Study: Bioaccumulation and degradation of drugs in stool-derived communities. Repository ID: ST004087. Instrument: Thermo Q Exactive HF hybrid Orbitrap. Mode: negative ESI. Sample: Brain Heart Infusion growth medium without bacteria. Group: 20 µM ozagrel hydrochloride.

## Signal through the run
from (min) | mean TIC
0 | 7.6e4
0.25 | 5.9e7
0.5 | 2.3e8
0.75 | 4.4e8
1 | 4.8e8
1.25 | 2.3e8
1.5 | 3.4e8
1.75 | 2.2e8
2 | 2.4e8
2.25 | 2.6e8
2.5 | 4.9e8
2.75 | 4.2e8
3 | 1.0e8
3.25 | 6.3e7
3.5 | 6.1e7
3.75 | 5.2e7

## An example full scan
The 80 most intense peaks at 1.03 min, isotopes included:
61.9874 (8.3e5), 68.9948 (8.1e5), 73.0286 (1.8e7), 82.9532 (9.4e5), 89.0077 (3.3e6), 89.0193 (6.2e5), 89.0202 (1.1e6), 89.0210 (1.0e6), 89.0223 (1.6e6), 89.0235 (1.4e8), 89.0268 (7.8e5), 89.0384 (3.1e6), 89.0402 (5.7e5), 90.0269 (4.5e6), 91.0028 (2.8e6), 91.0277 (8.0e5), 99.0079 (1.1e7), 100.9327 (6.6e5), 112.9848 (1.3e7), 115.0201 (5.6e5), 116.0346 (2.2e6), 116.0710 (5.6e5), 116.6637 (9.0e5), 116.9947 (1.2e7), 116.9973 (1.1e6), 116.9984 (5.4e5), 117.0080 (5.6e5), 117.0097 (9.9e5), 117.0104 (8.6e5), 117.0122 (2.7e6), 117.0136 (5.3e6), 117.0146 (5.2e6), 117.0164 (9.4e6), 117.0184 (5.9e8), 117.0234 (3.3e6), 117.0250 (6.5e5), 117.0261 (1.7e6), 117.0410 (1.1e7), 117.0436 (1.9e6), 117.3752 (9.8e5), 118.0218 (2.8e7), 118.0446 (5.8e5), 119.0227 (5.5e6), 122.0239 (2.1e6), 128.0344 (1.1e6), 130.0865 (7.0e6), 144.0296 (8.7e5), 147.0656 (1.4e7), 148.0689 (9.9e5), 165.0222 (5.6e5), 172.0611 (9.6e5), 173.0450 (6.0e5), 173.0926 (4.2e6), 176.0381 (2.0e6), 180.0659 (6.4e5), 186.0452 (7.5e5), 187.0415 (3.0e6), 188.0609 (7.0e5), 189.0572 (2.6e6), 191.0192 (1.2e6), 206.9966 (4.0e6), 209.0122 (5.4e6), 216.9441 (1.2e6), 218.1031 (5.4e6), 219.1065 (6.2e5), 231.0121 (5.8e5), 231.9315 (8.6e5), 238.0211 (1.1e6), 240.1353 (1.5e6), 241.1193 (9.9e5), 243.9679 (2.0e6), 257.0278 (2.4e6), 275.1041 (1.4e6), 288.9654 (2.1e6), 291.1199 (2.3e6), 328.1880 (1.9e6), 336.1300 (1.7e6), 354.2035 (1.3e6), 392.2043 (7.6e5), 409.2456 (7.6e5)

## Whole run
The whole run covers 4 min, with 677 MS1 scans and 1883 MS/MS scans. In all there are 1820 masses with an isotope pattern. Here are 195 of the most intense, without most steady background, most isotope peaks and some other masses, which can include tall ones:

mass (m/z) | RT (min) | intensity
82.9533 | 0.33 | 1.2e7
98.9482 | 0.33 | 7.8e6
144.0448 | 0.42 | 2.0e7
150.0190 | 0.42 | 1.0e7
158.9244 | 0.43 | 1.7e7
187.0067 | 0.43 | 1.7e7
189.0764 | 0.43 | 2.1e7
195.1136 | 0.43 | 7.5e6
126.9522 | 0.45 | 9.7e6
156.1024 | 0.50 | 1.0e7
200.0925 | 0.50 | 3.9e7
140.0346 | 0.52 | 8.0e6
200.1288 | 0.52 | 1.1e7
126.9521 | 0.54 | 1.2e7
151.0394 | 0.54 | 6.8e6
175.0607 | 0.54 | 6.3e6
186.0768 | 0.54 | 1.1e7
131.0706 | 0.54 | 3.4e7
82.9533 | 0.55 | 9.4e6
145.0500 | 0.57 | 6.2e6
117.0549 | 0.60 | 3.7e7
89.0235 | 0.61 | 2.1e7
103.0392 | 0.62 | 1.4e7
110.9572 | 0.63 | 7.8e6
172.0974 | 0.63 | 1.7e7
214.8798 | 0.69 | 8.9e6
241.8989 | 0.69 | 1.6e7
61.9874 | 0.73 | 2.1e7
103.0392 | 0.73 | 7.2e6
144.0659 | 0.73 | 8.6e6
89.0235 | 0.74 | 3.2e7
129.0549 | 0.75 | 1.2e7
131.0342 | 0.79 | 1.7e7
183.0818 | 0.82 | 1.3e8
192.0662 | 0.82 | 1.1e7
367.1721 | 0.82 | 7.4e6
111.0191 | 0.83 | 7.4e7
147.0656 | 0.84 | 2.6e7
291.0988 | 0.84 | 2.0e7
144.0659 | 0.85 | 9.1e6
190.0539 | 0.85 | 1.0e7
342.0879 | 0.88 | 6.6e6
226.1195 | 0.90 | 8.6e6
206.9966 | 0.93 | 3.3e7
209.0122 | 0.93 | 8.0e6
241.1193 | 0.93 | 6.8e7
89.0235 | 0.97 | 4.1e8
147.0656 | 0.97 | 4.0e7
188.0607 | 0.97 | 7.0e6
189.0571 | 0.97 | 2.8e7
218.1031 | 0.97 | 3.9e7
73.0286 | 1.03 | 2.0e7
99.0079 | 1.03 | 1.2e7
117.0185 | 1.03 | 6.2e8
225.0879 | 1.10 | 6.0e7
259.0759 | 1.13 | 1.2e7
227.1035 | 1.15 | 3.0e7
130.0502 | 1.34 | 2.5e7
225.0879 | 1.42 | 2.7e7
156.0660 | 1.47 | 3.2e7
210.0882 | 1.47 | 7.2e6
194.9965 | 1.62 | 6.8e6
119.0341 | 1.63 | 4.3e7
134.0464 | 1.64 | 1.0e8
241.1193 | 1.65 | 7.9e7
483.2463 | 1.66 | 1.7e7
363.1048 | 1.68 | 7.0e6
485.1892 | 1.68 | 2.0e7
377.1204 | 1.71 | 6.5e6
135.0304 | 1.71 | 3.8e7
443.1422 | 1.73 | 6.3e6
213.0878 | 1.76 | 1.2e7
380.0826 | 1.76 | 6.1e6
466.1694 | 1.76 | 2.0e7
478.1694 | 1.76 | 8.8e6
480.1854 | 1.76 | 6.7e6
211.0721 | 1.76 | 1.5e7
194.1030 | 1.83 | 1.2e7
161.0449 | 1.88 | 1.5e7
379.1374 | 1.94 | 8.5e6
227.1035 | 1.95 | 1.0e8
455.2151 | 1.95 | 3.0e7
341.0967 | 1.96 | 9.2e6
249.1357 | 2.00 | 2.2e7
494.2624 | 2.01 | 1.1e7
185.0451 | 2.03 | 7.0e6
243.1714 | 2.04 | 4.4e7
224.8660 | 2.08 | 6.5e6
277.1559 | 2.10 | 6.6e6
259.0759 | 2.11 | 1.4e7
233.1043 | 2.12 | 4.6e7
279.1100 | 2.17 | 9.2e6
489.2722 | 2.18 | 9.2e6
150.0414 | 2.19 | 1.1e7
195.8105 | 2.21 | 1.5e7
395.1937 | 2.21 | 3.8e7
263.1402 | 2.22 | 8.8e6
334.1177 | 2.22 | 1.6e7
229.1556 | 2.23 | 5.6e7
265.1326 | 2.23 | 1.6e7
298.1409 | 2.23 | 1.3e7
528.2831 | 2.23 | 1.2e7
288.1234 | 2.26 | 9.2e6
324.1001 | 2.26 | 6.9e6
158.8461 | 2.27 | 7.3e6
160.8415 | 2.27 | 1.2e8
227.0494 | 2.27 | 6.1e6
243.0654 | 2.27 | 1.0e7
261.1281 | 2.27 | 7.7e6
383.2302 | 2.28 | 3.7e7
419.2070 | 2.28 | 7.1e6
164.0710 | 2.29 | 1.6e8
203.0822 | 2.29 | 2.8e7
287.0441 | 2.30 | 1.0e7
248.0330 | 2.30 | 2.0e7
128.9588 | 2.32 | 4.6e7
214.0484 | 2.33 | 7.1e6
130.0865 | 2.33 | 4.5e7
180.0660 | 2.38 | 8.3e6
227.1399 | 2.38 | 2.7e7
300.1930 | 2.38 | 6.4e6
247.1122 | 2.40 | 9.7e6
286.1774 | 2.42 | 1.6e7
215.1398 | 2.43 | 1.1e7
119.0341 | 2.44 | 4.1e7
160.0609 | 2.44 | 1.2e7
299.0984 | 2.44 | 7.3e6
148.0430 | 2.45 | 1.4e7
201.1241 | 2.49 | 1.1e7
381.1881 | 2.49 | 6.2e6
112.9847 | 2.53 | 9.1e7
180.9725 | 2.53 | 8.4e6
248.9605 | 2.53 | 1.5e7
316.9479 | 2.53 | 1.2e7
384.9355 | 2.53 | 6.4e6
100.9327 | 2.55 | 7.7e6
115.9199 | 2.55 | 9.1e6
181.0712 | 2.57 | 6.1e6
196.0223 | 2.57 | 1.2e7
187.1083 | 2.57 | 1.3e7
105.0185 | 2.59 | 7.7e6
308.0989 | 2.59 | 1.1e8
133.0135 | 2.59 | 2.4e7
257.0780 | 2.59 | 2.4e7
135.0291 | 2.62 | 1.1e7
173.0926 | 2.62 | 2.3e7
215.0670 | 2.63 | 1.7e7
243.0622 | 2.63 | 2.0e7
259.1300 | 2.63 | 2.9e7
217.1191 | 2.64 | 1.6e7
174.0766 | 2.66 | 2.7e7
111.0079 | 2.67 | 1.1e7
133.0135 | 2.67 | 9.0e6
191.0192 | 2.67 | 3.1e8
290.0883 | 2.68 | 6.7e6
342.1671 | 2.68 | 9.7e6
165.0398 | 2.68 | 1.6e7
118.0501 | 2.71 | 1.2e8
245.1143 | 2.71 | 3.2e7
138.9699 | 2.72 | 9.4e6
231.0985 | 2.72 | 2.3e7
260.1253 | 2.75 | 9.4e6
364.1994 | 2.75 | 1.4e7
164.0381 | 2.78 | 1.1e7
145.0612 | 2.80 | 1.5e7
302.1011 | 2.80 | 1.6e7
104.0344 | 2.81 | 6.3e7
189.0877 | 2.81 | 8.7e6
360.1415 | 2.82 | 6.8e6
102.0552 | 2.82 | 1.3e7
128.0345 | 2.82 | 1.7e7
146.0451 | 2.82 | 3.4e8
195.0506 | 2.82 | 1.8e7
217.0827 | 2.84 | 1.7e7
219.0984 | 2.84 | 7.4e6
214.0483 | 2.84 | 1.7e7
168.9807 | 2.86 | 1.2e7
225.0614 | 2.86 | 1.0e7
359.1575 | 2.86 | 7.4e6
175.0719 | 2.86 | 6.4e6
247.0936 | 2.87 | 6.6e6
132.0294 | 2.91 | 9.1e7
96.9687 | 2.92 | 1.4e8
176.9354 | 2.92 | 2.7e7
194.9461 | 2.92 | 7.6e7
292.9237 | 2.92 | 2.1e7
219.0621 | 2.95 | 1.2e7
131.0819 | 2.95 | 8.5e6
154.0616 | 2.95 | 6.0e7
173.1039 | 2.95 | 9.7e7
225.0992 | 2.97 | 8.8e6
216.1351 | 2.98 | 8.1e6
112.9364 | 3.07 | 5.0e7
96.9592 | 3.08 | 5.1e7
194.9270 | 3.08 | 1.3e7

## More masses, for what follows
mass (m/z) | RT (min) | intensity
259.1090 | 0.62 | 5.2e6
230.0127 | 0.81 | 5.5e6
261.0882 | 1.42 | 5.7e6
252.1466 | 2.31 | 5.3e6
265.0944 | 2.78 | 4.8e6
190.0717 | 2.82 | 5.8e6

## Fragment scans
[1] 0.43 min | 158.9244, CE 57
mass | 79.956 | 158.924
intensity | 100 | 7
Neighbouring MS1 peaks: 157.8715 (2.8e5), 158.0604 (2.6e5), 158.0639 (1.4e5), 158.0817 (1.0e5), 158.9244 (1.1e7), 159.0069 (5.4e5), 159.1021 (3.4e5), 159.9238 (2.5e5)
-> Likely (sulfodisulfanyl)methane, CSSS(=O)(=O)O (CH4O3S3, [M-H]-).
Chance of each structure for CH4O3S3 [M-H]-: (sulfodisulfanyl)methane, CSSS(=O)(=O)O, p=0.74; something else, p=0.26

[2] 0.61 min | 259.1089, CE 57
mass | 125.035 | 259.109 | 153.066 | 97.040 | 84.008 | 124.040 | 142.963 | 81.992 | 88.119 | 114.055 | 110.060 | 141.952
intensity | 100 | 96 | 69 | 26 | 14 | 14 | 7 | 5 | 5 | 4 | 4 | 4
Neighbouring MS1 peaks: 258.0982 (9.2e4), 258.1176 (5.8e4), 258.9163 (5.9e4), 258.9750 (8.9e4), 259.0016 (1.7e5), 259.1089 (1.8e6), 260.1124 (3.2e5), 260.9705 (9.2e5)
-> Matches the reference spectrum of cyclo(tyrosyl-prolyl). Formula C14H16N2O3, ion [M-H]-, structure O=C1C(Cc2ccc(O)cc2)N=C(O)C2CCCN12. Class: Organic acids and derivatives > Carboxylic acids and derivatives.
Fragment ions: 259.109 precursor; 153.066 C7H9N2O2- (*C1N=C(O)C2CCCN2C1=O); 125.035 C5H5N2O2- (loss of C9H10O); 124.040 C6H6NO2- (loss of C8H9NO); 110.060 C6H8NO- (loss of C8H7NO2); 97.040 C4H5N2O- (loss of C10H10O2); 84.008 C3H2NO2- (loss of C11H13NO)

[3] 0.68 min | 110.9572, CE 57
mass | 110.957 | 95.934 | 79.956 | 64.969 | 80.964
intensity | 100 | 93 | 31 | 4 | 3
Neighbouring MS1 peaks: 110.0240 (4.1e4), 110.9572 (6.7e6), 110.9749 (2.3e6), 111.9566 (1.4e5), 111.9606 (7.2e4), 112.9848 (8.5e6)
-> Tentatively (sulfanylsulfonyl)methane, CS(=O)(=O)S (CH4O2S2, [M-H]-). Class: Sulfonyls.
Fragment ions: 110.957 precursor; 64.969 HO2S- (loss of CH2S)
Chance of each structure for CH4O2S2 [M-H]-: (sulfanylsulfonyl)methane, CS(=O)(=O)S, p=0.53; sulfinosulfanylmethane, CSS(=O)O, p=0.14; something else, p=0.33

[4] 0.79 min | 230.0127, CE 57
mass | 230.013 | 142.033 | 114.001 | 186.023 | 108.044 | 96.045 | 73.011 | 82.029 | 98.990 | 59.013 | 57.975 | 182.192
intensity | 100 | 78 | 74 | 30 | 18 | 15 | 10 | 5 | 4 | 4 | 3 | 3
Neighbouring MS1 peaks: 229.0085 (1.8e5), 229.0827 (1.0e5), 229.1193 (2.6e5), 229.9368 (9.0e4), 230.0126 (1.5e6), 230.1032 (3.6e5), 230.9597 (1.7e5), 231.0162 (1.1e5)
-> Tentatively O=C(O)C1CSC2(C(=O)O)CCC(=O)N12 (C8H9NO5S, [M-H]-). Class: Carboxylic acids and derivatives.
Fragment ions: 230.013 precursor; 186.023 C7H8NO3S- (loss of CO2); 142.033 C6H8NOS- (loss of C2O4); 114.001 C4H4NOS- (loss of C4H4O4); 108.044 C6H6NO- (loss of C2H2O4S); 98.990 C4H3OS- (loss of C4H5NO4); 96.045 C5H6NO- (loss of C3H2O4S); 82.029 C4H4NO- (loss of C4H4O4S); 73.011 C3H5S- (loss of C5H3NO5); 59.013 C2H3O2- (loss of C6H5NO3S)
Chance of each structure for C8H9NO5S [M-H]-: O=C(O)C1CSC2(C(=O)O)CCC(=O)N12, p=0.54; something else, p=0.46

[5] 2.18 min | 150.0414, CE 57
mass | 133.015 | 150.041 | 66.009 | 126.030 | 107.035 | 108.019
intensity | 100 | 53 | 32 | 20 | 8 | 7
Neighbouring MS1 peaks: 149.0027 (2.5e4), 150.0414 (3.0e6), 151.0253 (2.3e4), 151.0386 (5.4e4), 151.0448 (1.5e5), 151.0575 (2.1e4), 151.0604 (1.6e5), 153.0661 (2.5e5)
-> [M-H]-, C5H5N5O, Nc1nc2nc[nH]c2c(=O)[nH]1, guanine [level 2]. Compound class: Organoheterocyclic compounds / Imidazopyrimidines.
Fragment ions: 150.041 precursor; 108.019 C4H2N3O- (loss of CH2N2); 107.035 C4H3N4- (loss of HNCO)

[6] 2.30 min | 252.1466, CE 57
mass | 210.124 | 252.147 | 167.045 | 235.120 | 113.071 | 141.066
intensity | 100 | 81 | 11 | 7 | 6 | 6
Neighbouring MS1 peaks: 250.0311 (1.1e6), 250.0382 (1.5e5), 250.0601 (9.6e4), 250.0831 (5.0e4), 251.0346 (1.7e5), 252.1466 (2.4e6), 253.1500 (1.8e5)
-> Tentatively Verpacamide A, NC(N)=NCCCC1NC(=O)C2CCCN2C1=O or a related isomer (C11H19N5O2, [M-H]-). Class: Carboxylic acids and derivatives.
Fragment ions: 252.147 precursor; 235.120 C11H15N4O2- (loss of NH3); 210.124 C10H16N3O2- (loss of CH2N2); 141.066 C6H9N2O2- (loss of C5H9N3); 113.071 C5H9N2O- (loss of C6H9N3O)

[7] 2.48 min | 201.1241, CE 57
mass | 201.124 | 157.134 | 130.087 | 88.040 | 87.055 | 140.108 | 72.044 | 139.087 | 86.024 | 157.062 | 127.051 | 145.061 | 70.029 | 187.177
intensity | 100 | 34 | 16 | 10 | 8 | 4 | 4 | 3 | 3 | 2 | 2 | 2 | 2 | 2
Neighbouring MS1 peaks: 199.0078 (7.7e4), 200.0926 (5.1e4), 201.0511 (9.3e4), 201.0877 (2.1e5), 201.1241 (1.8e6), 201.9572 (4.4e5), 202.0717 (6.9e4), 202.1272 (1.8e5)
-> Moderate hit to Ala-Leu, CC(C)CC(NC(=O)C(C)N)C(=O)O; C9H18N2O3 as [M-H]-. The formula is firmer than the structure. Ambiguous: Ala-Ile (CCC(C)C(NC(=O)C(C)N)C(=O)O) fits too. Compound class: Organic acids and derivatives / Carboxylic acids and derivatives.
Fragment ions: 201.124 precursor; 157.134 C8H17N2O- (loss of CO2); 140.108 C8H14NO- (loss of CH3NO2); 130.087 C6H12NO2- (loss of C3H5NO); 87.055 C3H7N2O- (loss of C6H10O2); 70.029 C3H4NO- (loss of C6H13NO2)

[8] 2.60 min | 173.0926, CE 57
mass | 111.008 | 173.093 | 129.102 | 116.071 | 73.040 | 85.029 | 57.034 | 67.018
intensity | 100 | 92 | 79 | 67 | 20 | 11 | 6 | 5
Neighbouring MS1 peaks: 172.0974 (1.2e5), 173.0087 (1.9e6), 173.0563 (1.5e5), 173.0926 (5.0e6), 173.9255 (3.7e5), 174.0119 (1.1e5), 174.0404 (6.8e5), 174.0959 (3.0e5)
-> Tentatively Gly-Val, CC(C)C(NC(=O)CN)C(=O)O or a related isomer (C7H14N2O3, [M-H]-). Class: Carboxylic acids and derivatives.
Fragment ions: 173.093 precursor; 129.102 C6H13N2O- (loss of CO2); 116.071 C5H10NO2- (loss of C2H3NO); 85.029 C4H5O2- (loss of C3H8N2O); 73.040 C2H5N2O- (loss of C5H8O2); 67.018 C4H3O- (loss of C3H10N2O2); 57.034 C3H5O- (loss of C4H8N2O2)

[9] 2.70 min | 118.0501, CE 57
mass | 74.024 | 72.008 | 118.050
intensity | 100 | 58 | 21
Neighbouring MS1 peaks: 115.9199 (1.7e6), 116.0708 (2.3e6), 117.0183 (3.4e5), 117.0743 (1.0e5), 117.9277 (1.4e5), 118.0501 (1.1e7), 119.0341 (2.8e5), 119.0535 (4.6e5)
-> threonine, CC(O)C(N)C(=O)O; C4H9NO3, [M-H]-. No standard was run. Class: Carboxylic acids and derivatives.
Fragment ions: 118.050 precursor; 74.024 C2H4NO2- glycinate; 72.008 C2H2NO2- (loss of C2H6O)
Chance of each structure for C4H9NO3 [M-H]-: threonine, CC(O)C(N)C(=O)O, p=0.93; something else, p=0.07

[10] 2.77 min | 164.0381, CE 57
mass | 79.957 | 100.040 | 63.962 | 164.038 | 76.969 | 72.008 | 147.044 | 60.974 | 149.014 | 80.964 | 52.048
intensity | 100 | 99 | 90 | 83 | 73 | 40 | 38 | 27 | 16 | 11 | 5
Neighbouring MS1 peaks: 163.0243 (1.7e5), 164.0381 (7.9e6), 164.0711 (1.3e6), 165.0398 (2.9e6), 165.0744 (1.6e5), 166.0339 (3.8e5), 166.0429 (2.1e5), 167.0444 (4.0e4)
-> Putatively Methionine sulfoxide (C5H11NO3S, [M-H]-): CS(=O)CCC(N)C(=O)O. (Carboxylic acids and derivatives).
Fragment ions: 164.038 precursor; 100.040 C4H6NO2- (*CCC(N)C(=O)O); 80.964 HO3S- (loss of C5H9N); 76.969 CHO2S- (loss of C4H9NO); 72.008 C2H2NO2- (loss of C3H8OS); 60.974 CHOS- (loss of C4H9NO2)

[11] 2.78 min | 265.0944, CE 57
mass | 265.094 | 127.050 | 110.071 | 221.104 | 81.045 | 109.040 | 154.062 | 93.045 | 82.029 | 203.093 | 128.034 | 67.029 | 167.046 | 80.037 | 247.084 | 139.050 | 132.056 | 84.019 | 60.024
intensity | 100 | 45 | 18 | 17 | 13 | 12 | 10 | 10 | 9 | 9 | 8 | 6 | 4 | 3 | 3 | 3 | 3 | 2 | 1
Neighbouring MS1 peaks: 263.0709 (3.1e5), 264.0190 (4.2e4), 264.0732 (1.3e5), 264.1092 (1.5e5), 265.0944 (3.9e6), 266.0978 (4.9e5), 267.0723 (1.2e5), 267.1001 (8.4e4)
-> Likely O=C1CCC(C(=O)NC(Cc2cnc[nH]2)C(=O)O)N1 or a close isomer (C11H14N4O4, [M-H]-). Class: Carboxylic acids and derivatives.
Fragment ions: 265.094 precursor; 247.084 C11H11N4O3- (loss of H2O); 221.104 C10H13N4O2- (loss of CO2); 203.093 C10H11N4O- (loss of CH2O3); 167.046 C7H7N2O3- (loss of C4H6N2O); 154.062 C6H8N3O2- (loss of C5H5NO2); 139.050 C6H7N2O2- (loss of C5H6N2O2); 132.056 C7H6N3- (loss of C4H7NO4); 128.034 C5H6NO3- (loss of C6H7N3O); 127.050 C5H7N2O2- (loss of C6H6N2O2); 110.071 C5H8N3- (loss of C6H5NO4); 109.040 C5H5N2O- (loss of C6H8N2O3); 93.045 C5H5N2- (loss of C6H8N2O4); 82.029 C4H4NO- (loss of C7H9N3O3); 81.045 C4H5N2- (loss of C7H8N2O4); 67.029 C3H3N2- (loss of C8H10N2O4)

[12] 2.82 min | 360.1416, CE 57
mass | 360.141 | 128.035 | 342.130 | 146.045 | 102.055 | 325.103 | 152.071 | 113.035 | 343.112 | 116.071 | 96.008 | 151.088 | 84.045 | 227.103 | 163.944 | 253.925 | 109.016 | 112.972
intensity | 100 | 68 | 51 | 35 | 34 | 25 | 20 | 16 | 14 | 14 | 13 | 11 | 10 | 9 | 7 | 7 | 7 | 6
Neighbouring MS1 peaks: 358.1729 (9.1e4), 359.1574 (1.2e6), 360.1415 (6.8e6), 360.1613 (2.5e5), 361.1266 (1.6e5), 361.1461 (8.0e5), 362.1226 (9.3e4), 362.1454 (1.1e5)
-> Tentatively Asp-Val-Glu, CC(C)C(NC(=O)C(N)CC(=O)O)C(=O)NC(CCC(=O)O)C(=O)O or a related isomer (C14H23N3O8, [M-H]-). Class: Polypeptides.
Fragment ions: 360.141 precursor; 343.112 C14H19N2O8- (loss of NH3); 342.130 C14H20N3O7- (loss of H2O); 325.103 C14H17N2O7- (loss of H2O + NH3); 227.103 C10H15N2O4- (loss of C4H7NO4); 152.071 C8H10NO2-; 151.088 C8H11N2O-; 146.045 C5H8NO4-; 128.035 C5H6NO3-; 116.071 C5H10NO2-; 113.035 C4H5N2O2-; 102.055 C4H8NO2-; 96.008 C4H2NO2-; 84.045 C4H6NO-

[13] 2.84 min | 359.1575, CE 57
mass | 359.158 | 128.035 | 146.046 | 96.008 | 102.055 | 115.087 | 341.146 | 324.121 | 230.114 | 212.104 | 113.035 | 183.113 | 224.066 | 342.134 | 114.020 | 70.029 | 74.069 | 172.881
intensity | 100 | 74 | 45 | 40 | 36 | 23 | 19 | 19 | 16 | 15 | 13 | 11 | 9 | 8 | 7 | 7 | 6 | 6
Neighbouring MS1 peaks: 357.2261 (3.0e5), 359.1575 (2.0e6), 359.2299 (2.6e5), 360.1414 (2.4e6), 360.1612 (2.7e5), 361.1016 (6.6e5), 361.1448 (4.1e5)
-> Tentatively Val-Asn-Glu, CC(C)C(N)C(=O)NC(CC(N)=O)C(=O)NC(CCC(=O)O)C(=O)O or a related isomer (C14H24N4O7, [M-H]-). Class: Polypeptides.
Fragment ions: 359.158 precursor; 341.146 C14H21N4O6- (loss of H2O); 324.121 C14H18N3O6- (loss of H2O + NH3); 224.066 C9H10N3O4- (loss of C5H13NO3); 212.104 C9H14N3O3- (loss of C5H9NO4); 183.113 C9H15N2O2- (loss of C5H8N2O5); 146.046 C5H8NO4-; 128.035 C5H6NO3-; 115.087 C5H11N2O-; 114.020 C4H4NO3-; 113.035 C4H5N2O2-; 102.055 C4H8NO2-; 96.008 C4H2NO2-; 70.029 C3H4NO-

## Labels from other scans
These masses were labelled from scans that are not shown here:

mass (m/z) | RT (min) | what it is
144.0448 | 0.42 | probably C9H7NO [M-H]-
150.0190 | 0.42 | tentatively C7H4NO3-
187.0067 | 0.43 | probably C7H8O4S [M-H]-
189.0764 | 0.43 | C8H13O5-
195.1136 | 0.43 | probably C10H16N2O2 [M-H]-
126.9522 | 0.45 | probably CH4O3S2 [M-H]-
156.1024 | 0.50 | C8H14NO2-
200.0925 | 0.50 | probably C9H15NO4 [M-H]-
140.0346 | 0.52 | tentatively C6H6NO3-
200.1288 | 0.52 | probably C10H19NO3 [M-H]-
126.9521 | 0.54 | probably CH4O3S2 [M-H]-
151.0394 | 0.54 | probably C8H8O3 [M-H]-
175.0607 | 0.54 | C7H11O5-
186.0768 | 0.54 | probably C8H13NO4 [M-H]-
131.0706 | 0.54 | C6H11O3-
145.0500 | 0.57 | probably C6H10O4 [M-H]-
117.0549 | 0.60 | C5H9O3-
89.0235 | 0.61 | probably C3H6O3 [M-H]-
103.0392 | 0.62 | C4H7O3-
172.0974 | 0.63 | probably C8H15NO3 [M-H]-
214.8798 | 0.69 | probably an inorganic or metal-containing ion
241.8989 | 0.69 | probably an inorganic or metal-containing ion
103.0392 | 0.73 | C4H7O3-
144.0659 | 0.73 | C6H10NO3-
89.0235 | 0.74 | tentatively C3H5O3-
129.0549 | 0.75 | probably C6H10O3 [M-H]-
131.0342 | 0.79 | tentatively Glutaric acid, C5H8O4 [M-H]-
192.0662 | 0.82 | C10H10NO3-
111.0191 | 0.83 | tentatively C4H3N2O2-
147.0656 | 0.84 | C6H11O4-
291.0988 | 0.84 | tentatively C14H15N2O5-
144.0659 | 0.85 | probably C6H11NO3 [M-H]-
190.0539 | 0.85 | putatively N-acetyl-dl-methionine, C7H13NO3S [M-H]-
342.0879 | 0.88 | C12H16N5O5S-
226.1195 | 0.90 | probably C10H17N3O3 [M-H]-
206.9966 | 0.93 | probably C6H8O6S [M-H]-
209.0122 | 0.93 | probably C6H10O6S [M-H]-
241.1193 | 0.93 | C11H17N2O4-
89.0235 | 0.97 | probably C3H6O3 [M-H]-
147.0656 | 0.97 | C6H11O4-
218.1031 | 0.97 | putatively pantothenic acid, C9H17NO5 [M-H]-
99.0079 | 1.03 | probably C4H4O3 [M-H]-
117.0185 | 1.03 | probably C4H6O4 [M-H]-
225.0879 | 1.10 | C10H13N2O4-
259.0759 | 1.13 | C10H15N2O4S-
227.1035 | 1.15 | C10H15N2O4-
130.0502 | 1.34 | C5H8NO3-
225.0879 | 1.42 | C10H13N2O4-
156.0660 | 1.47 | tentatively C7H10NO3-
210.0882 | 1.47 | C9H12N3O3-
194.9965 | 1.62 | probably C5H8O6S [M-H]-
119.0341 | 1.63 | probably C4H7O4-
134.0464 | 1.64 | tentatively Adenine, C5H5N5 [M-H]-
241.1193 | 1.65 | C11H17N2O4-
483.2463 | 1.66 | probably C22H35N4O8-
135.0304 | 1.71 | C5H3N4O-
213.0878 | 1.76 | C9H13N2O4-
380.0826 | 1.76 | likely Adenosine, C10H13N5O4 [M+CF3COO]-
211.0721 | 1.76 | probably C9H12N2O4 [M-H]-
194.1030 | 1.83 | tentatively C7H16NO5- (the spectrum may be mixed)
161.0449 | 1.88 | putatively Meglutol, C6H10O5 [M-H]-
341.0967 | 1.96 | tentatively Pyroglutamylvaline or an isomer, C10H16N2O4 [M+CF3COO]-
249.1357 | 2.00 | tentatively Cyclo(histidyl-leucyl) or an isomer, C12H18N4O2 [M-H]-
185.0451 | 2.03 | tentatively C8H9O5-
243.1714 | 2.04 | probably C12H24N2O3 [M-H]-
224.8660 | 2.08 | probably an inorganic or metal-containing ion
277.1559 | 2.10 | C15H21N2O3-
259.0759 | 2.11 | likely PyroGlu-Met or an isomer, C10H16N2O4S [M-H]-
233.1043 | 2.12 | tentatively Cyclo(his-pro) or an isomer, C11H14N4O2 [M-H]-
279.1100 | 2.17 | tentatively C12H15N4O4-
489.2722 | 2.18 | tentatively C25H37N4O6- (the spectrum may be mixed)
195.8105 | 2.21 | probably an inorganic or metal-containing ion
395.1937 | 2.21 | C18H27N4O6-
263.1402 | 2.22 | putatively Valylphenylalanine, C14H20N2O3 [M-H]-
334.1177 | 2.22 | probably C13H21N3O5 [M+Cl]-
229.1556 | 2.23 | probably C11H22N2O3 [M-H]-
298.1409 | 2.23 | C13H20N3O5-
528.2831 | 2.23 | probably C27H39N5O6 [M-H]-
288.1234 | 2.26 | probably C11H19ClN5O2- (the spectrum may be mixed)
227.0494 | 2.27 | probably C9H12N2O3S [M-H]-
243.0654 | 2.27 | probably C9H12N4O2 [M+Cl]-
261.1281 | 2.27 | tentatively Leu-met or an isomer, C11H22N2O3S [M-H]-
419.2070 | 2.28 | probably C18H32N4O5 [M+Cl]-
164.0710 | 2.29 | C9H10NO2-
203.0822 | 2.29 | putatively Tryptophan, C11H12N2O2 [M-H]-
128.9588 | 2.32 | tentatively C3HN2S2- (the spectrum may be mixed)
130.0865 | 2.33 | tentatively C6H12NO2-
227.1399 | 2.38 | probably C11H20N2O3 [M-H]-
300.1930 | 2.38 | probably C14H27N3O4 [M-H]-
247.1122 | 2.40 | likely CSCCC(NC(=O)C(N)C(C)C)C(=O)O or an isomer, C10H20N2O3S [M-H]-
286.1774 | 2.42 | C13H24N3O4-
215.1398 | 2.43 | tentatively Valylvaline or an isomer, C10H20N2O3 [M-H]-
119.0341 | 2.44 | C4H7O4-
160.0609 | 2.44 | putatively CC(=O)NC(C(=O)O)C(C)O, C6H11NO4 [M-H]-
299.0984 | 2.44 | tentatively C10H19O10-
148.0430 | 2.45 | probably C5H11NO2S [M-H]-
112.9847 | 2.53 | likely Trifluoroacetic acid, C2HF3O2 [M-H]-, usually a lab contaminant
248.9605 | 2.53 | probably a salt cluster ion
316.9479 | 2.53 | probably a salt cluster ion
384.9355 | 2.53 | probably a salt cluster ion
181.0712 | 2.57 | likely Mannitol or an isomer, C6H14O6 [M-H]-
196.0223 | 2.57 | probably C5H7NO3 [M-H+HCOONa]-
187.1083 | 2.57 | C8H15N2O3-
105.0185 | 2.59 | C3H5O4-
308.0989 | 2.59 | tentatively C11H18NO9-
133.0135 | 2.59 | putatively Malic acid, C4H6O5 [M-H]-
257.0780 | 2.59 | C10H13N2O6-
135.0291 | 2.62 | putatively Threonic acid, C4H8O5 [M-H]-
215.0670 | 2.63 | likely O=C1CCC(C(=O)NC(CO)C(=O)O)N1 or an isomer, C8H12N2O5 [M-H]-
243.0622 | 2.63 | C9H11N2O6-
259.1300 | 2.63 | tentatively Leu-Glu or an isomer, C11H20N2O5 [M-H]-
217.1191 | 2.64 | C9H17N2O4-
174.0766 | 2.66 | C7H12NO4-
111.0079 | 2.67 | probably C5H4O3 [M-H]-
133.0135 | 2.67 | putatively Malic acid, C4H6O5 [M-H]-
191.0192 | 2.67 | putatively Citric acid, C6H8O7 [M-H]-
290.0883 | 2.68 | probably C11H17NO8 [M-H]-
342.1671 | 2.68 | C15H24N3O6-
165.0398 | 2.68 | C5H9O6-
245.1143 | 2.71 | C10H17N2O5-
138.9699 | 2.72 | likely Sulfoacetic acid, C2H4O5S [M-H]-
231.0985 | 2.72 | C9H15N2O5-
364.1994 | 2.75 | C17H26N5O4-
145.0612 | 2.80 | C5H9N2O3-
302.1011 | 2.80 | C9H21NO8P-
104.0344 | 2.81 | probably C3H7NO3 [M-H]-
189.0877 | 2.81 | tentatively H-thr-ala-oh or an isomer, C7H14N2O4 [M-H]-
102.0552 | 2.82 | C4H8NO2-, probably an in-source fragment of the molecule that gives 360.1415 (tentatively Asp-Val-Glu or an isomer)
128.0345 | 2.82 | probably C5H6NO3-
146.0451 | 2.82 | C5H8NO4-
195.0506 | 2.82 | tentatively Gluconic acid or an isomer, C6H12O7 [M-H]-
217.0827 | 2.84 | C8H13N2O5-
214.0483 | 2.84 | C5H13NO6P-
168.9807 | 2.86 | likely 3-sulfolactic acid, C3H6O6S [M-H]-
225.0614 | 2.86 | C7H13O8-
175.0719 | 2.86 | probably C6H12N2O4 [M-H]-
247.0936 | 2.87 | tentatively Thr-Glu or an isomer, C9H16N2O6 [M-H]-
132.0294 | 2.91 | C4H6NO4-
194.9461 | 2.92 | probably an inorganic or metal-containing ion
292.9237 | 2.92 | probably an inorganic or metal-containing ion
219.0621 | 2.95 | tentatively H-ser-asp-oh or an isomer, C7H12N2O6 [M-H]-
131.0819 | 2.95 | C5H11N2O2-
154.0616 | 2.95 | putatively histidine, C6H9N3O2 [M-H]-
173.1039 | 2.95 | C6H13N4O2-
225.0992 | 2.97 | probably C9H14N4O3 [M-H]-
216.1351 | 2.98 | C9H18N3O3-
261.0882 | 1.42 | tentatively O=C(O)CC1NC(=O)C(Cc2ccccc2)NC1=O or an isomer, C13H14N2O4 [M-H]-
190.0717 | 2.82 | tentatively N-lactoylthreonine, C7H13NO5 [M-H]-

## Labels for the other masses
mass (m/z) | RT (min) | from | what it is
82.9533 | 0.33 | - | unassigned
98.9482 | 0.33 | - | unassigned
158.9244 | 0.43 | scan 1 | likely (sulfodisulfanyl)methane, CH4O3S3 [M-H]-
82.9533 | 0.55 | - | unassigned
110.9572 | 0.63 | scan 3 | tentatively (sulfanylsulfonyl)methane, CH4O2S2 [M-H]-
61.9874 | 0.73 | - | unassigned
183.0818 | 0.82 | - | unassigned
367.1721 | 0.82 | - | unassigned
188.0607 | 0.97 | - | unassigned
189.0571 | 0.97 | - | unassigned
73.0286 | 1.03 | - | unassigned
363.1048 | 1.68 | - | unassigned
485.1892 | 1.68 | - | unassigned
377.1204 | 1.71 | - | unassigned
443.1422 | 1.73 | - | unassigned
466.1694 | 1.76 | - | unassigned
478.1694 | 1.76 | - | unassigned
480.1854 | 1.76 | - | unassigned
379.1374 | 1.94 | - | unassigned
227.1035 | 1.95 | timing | probably [M-H]- of the molecule that gives 341.0967 (tentatively Pyroglutamylvaline or an isomer)
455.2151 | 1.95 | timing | probably [2M-H]- of the molecule that gives 341.0967 (tentatively Pyroglutamylvaline or an isomer)
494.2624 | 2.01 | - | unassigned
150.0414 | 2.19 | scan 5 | putatively guanine, C5H5N5O [M-H]-
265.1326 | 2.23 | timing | probably [M+Cl]- of the molecule that gives 229.1556 (C11H22N2O3)
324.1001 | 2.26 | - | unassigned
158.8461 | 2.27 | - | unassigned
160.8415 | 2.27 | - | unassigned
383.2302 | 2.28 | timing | probably [M-H]- of the molecule that gives 419.2070 (C18H32N4O5)
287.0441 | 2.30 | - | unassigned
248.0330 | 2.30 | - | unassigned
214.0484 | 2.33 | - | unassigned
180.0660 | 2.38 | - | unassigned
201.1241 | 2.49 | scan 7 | tentatively Ala-Leu or an isomer, C9H18N2O3 [M-H]-
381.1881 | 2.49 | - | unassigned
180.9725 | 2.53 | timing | probably [M-H+HCOONa]- of the molecule that gives 112.9847 (likely Trifluoroacetic acid), usually a lab contaminant
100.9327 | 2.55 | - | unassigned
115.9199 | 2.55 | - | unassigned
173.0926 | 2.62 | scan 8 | tentatively Gly-Val or an isomer, C7H14N2O3 [M-H]-
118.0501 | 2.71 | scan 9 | threonine, C4H9NO3 [M-H]-
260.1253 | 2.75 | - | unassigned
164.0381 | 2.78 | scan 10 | putatively Methionine sulfoxide, C5H11NO3S [M-H]-
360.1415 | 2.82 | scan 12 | tentatively Asp-Val-Glu or an isomer, C14H23N3O8 [M-H]-
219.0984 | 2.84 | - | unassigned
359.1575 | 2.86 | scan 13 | tentatively Val-Asn-Glu or an isomer, C14H24N4O7 [M-H]-
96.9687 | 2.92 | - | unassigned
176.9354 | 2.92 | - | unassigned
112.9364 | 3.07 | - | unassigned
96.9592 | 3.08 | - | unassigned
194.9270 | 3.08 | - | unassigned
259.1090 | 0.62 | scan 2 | putatively cyclo(tyrosyl-prolyl), C14H16N2O3 [M-H]-
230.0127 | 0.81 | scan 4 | tentatively O=C(O)C1CSC2(C(=O)O)CCC(=O)N12, C8H9NO5S [M-H]-
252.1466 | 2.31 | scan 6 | tentatively Verpacamide A or an isomer, C11H19N5O2 [M-H]-
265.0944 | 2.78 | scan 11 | likely O=C1CCC(C(=O)NC(Cc2cnc[nH]2)C(=O)O)N1 or an isomer, C11H14N4O4 [M-H]-

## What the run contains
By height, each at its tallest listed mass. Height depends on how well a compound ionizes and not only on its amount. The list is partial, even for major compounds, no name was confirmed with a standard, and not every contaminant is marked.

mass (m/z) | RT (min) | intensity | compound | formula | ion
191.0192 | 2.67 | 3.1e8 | putatively Citric acid | C6H8O7 | [M-H]-
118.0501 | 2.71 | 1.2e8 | threonine | C4H9NO3 | [M-H]-
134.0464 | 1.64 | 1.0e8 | tentatively Adenine | C5H5N5 | [M-H]-
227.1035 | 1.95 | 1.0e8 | tentatively Pyroglutamylvaline or an isomer | C10H16N2O4 | probably [M-H]-
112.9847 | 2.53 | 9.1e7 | likely Trifluoroacetic acid, usually a lab contaminant | C2HF3O2 | [M-H]-
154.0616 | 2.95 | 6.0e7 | putatively histidine | C6H9N3O2 | [M-H]-
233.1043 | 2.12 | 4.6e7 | tentatively Cyclo(his-pro) or an isomer | C11H14N4O2 | [M-H]-
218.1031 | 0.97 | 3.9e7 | putatively pantothenic acid | C9H17NO5 | [M-H]-
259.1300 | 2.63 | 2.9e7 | tentatively Leu-Glu or an isomer | C11H20N2O5 | [M-H]-
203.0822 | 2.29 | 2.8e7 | putatively Tryptophan | C11H12N2O2 | [M-H]-
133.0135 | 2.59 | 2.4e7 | putatively Malic acid | C4H6O5 | [M-H]-
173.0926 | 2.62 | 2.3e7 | tentatively Gly-Val or an isomer | C7H14N2O3 | [M-H]-
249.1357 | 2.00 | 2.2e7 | tentatively Cyclo(histidyl-leucyl) or an isomer | C12H18N4O2 | [M-H]-
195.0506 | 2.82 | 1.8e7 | tentatively Gluconic acid or an isomer | C6H12O7 | [M-H]-
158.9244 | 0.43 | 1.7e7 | likely (sulfodisulfanyl)methane | CH4O3S3 | [M-H]-
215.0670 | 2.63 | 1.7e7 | likely O=C1CCC(C(=O)NC(CO)C(=O)O)N1 or an isomer | C8H12N2O5 | [M-H]-
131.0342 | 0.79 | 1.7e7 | tentatively Glutaric acid | C5H8O4 | [M-H]-
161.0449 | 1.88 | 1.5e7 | putatively Meglutol | C6H10O5 | [M-H]-
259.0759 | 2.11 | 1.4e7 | likely PyroGlu-Met or an isomer | C10H16N2O4S | [M-H]-
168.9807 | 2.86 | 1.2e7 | likely 3-sulfolactic acid | C3H6O6S | [M-H]-
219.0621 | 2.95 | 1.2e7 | tentatively H-ser-asp-oh or an isomer | C7H12N2O6 | [M-H]-
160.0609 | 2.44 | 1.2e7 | putatively CC(=O)NC(C(=O)O)C(C)O | C6H11NO4 | [M-H]-
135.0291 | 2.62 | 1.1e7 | putatively Threonic acid | C4H8O5 | [M-H]-
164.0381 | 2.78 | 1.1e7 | putatively Methionine sulfoxide | C5H11NO3S | [M-H]-
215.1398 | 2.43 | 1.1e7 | tentatively Valylvaline or an isomer | C10H20N2O3 | [M-H]-
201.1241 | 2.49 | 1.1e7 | tentatively Ala-Leu or an isomer | C9H18N2O3 | [M-H]-
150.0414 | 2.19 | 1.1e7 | putatively guanine | C5H5N5O | [M-H]-
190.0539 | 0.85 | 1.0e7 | putatively N-acetyl-dl-methionine | C7H13NO3S | [M-H]-
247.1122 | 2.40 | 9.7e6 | likely CSCCC(NC(=O)C(N)C(C)C)C(=O)O or an isomer | C10H20N2O3S | [M-H]-
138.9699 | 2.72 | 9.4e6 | likely Sulfoacetic acid | C2H4O5S | [M-H]-
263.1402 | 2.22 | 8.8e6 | putatively Valylphenylalanine | C14H20N2O3 | [M-H]-
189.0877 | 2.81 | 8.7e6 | tentatively H-thr-ala-oh or an isomer | C7H14N2O4 | [M-H]-
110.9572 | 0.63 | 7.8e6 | tentatively (sulfanylsulfonyl)methane | CH4O2S2 | [M-H]-
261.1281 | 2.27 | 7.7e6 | tentatively Leu-met or an isomer | C11H22N2O3S | [M-H]-
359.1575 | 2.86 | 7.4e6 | tentatively Val-Asn-Glu or an isomer | C14H24N4O7 | [M-H]-
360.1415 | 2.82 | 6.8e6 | tentatively Asp-Val-Glu or an isomer | C14H23N3O8 | [M-H]-
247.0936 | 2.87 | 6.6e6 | tentatively Thr-Glu or an isomer | C9H16N2O6 | [M-H]-
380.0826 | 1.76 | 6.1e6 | likely Adenosine | C10H13N5O4 | [M+CF3COO]-
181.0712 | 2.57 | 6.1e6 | likely Mannitol or an isomer | C6H14O6 | [M-H]-
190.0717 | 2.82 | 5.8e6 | tentatively N-lactoylthreonine | C7H13NO5 | [M-H]-
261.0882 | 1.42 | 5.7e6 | tentatively O=C(O)CC1NC(=O)C(Cc2ccccc2)NC1=O or an isomer | C13H14N2O4 | [M-H]-
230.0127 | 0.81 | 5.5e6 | tentatively O=C(O)C1CSC2(C(=O)O)CCC(=O)N12 | C8H9NO5S | [M-H]-
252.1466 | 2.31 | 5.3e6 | tentatively Verpacamide A or an isomer | C11H19N5O2 | [M-H]-
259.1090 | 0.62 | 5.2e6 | putatively cyclo(tyrosyl-prolyl) | C14H16N2O3 | [M-H]-
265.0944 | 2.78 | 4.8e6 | likely O=C1CCC(C(=O)NC(Cc2cnc[nH]2)C(=O)O)N1 or an isomer | C11H14N4O4 | [M-H]-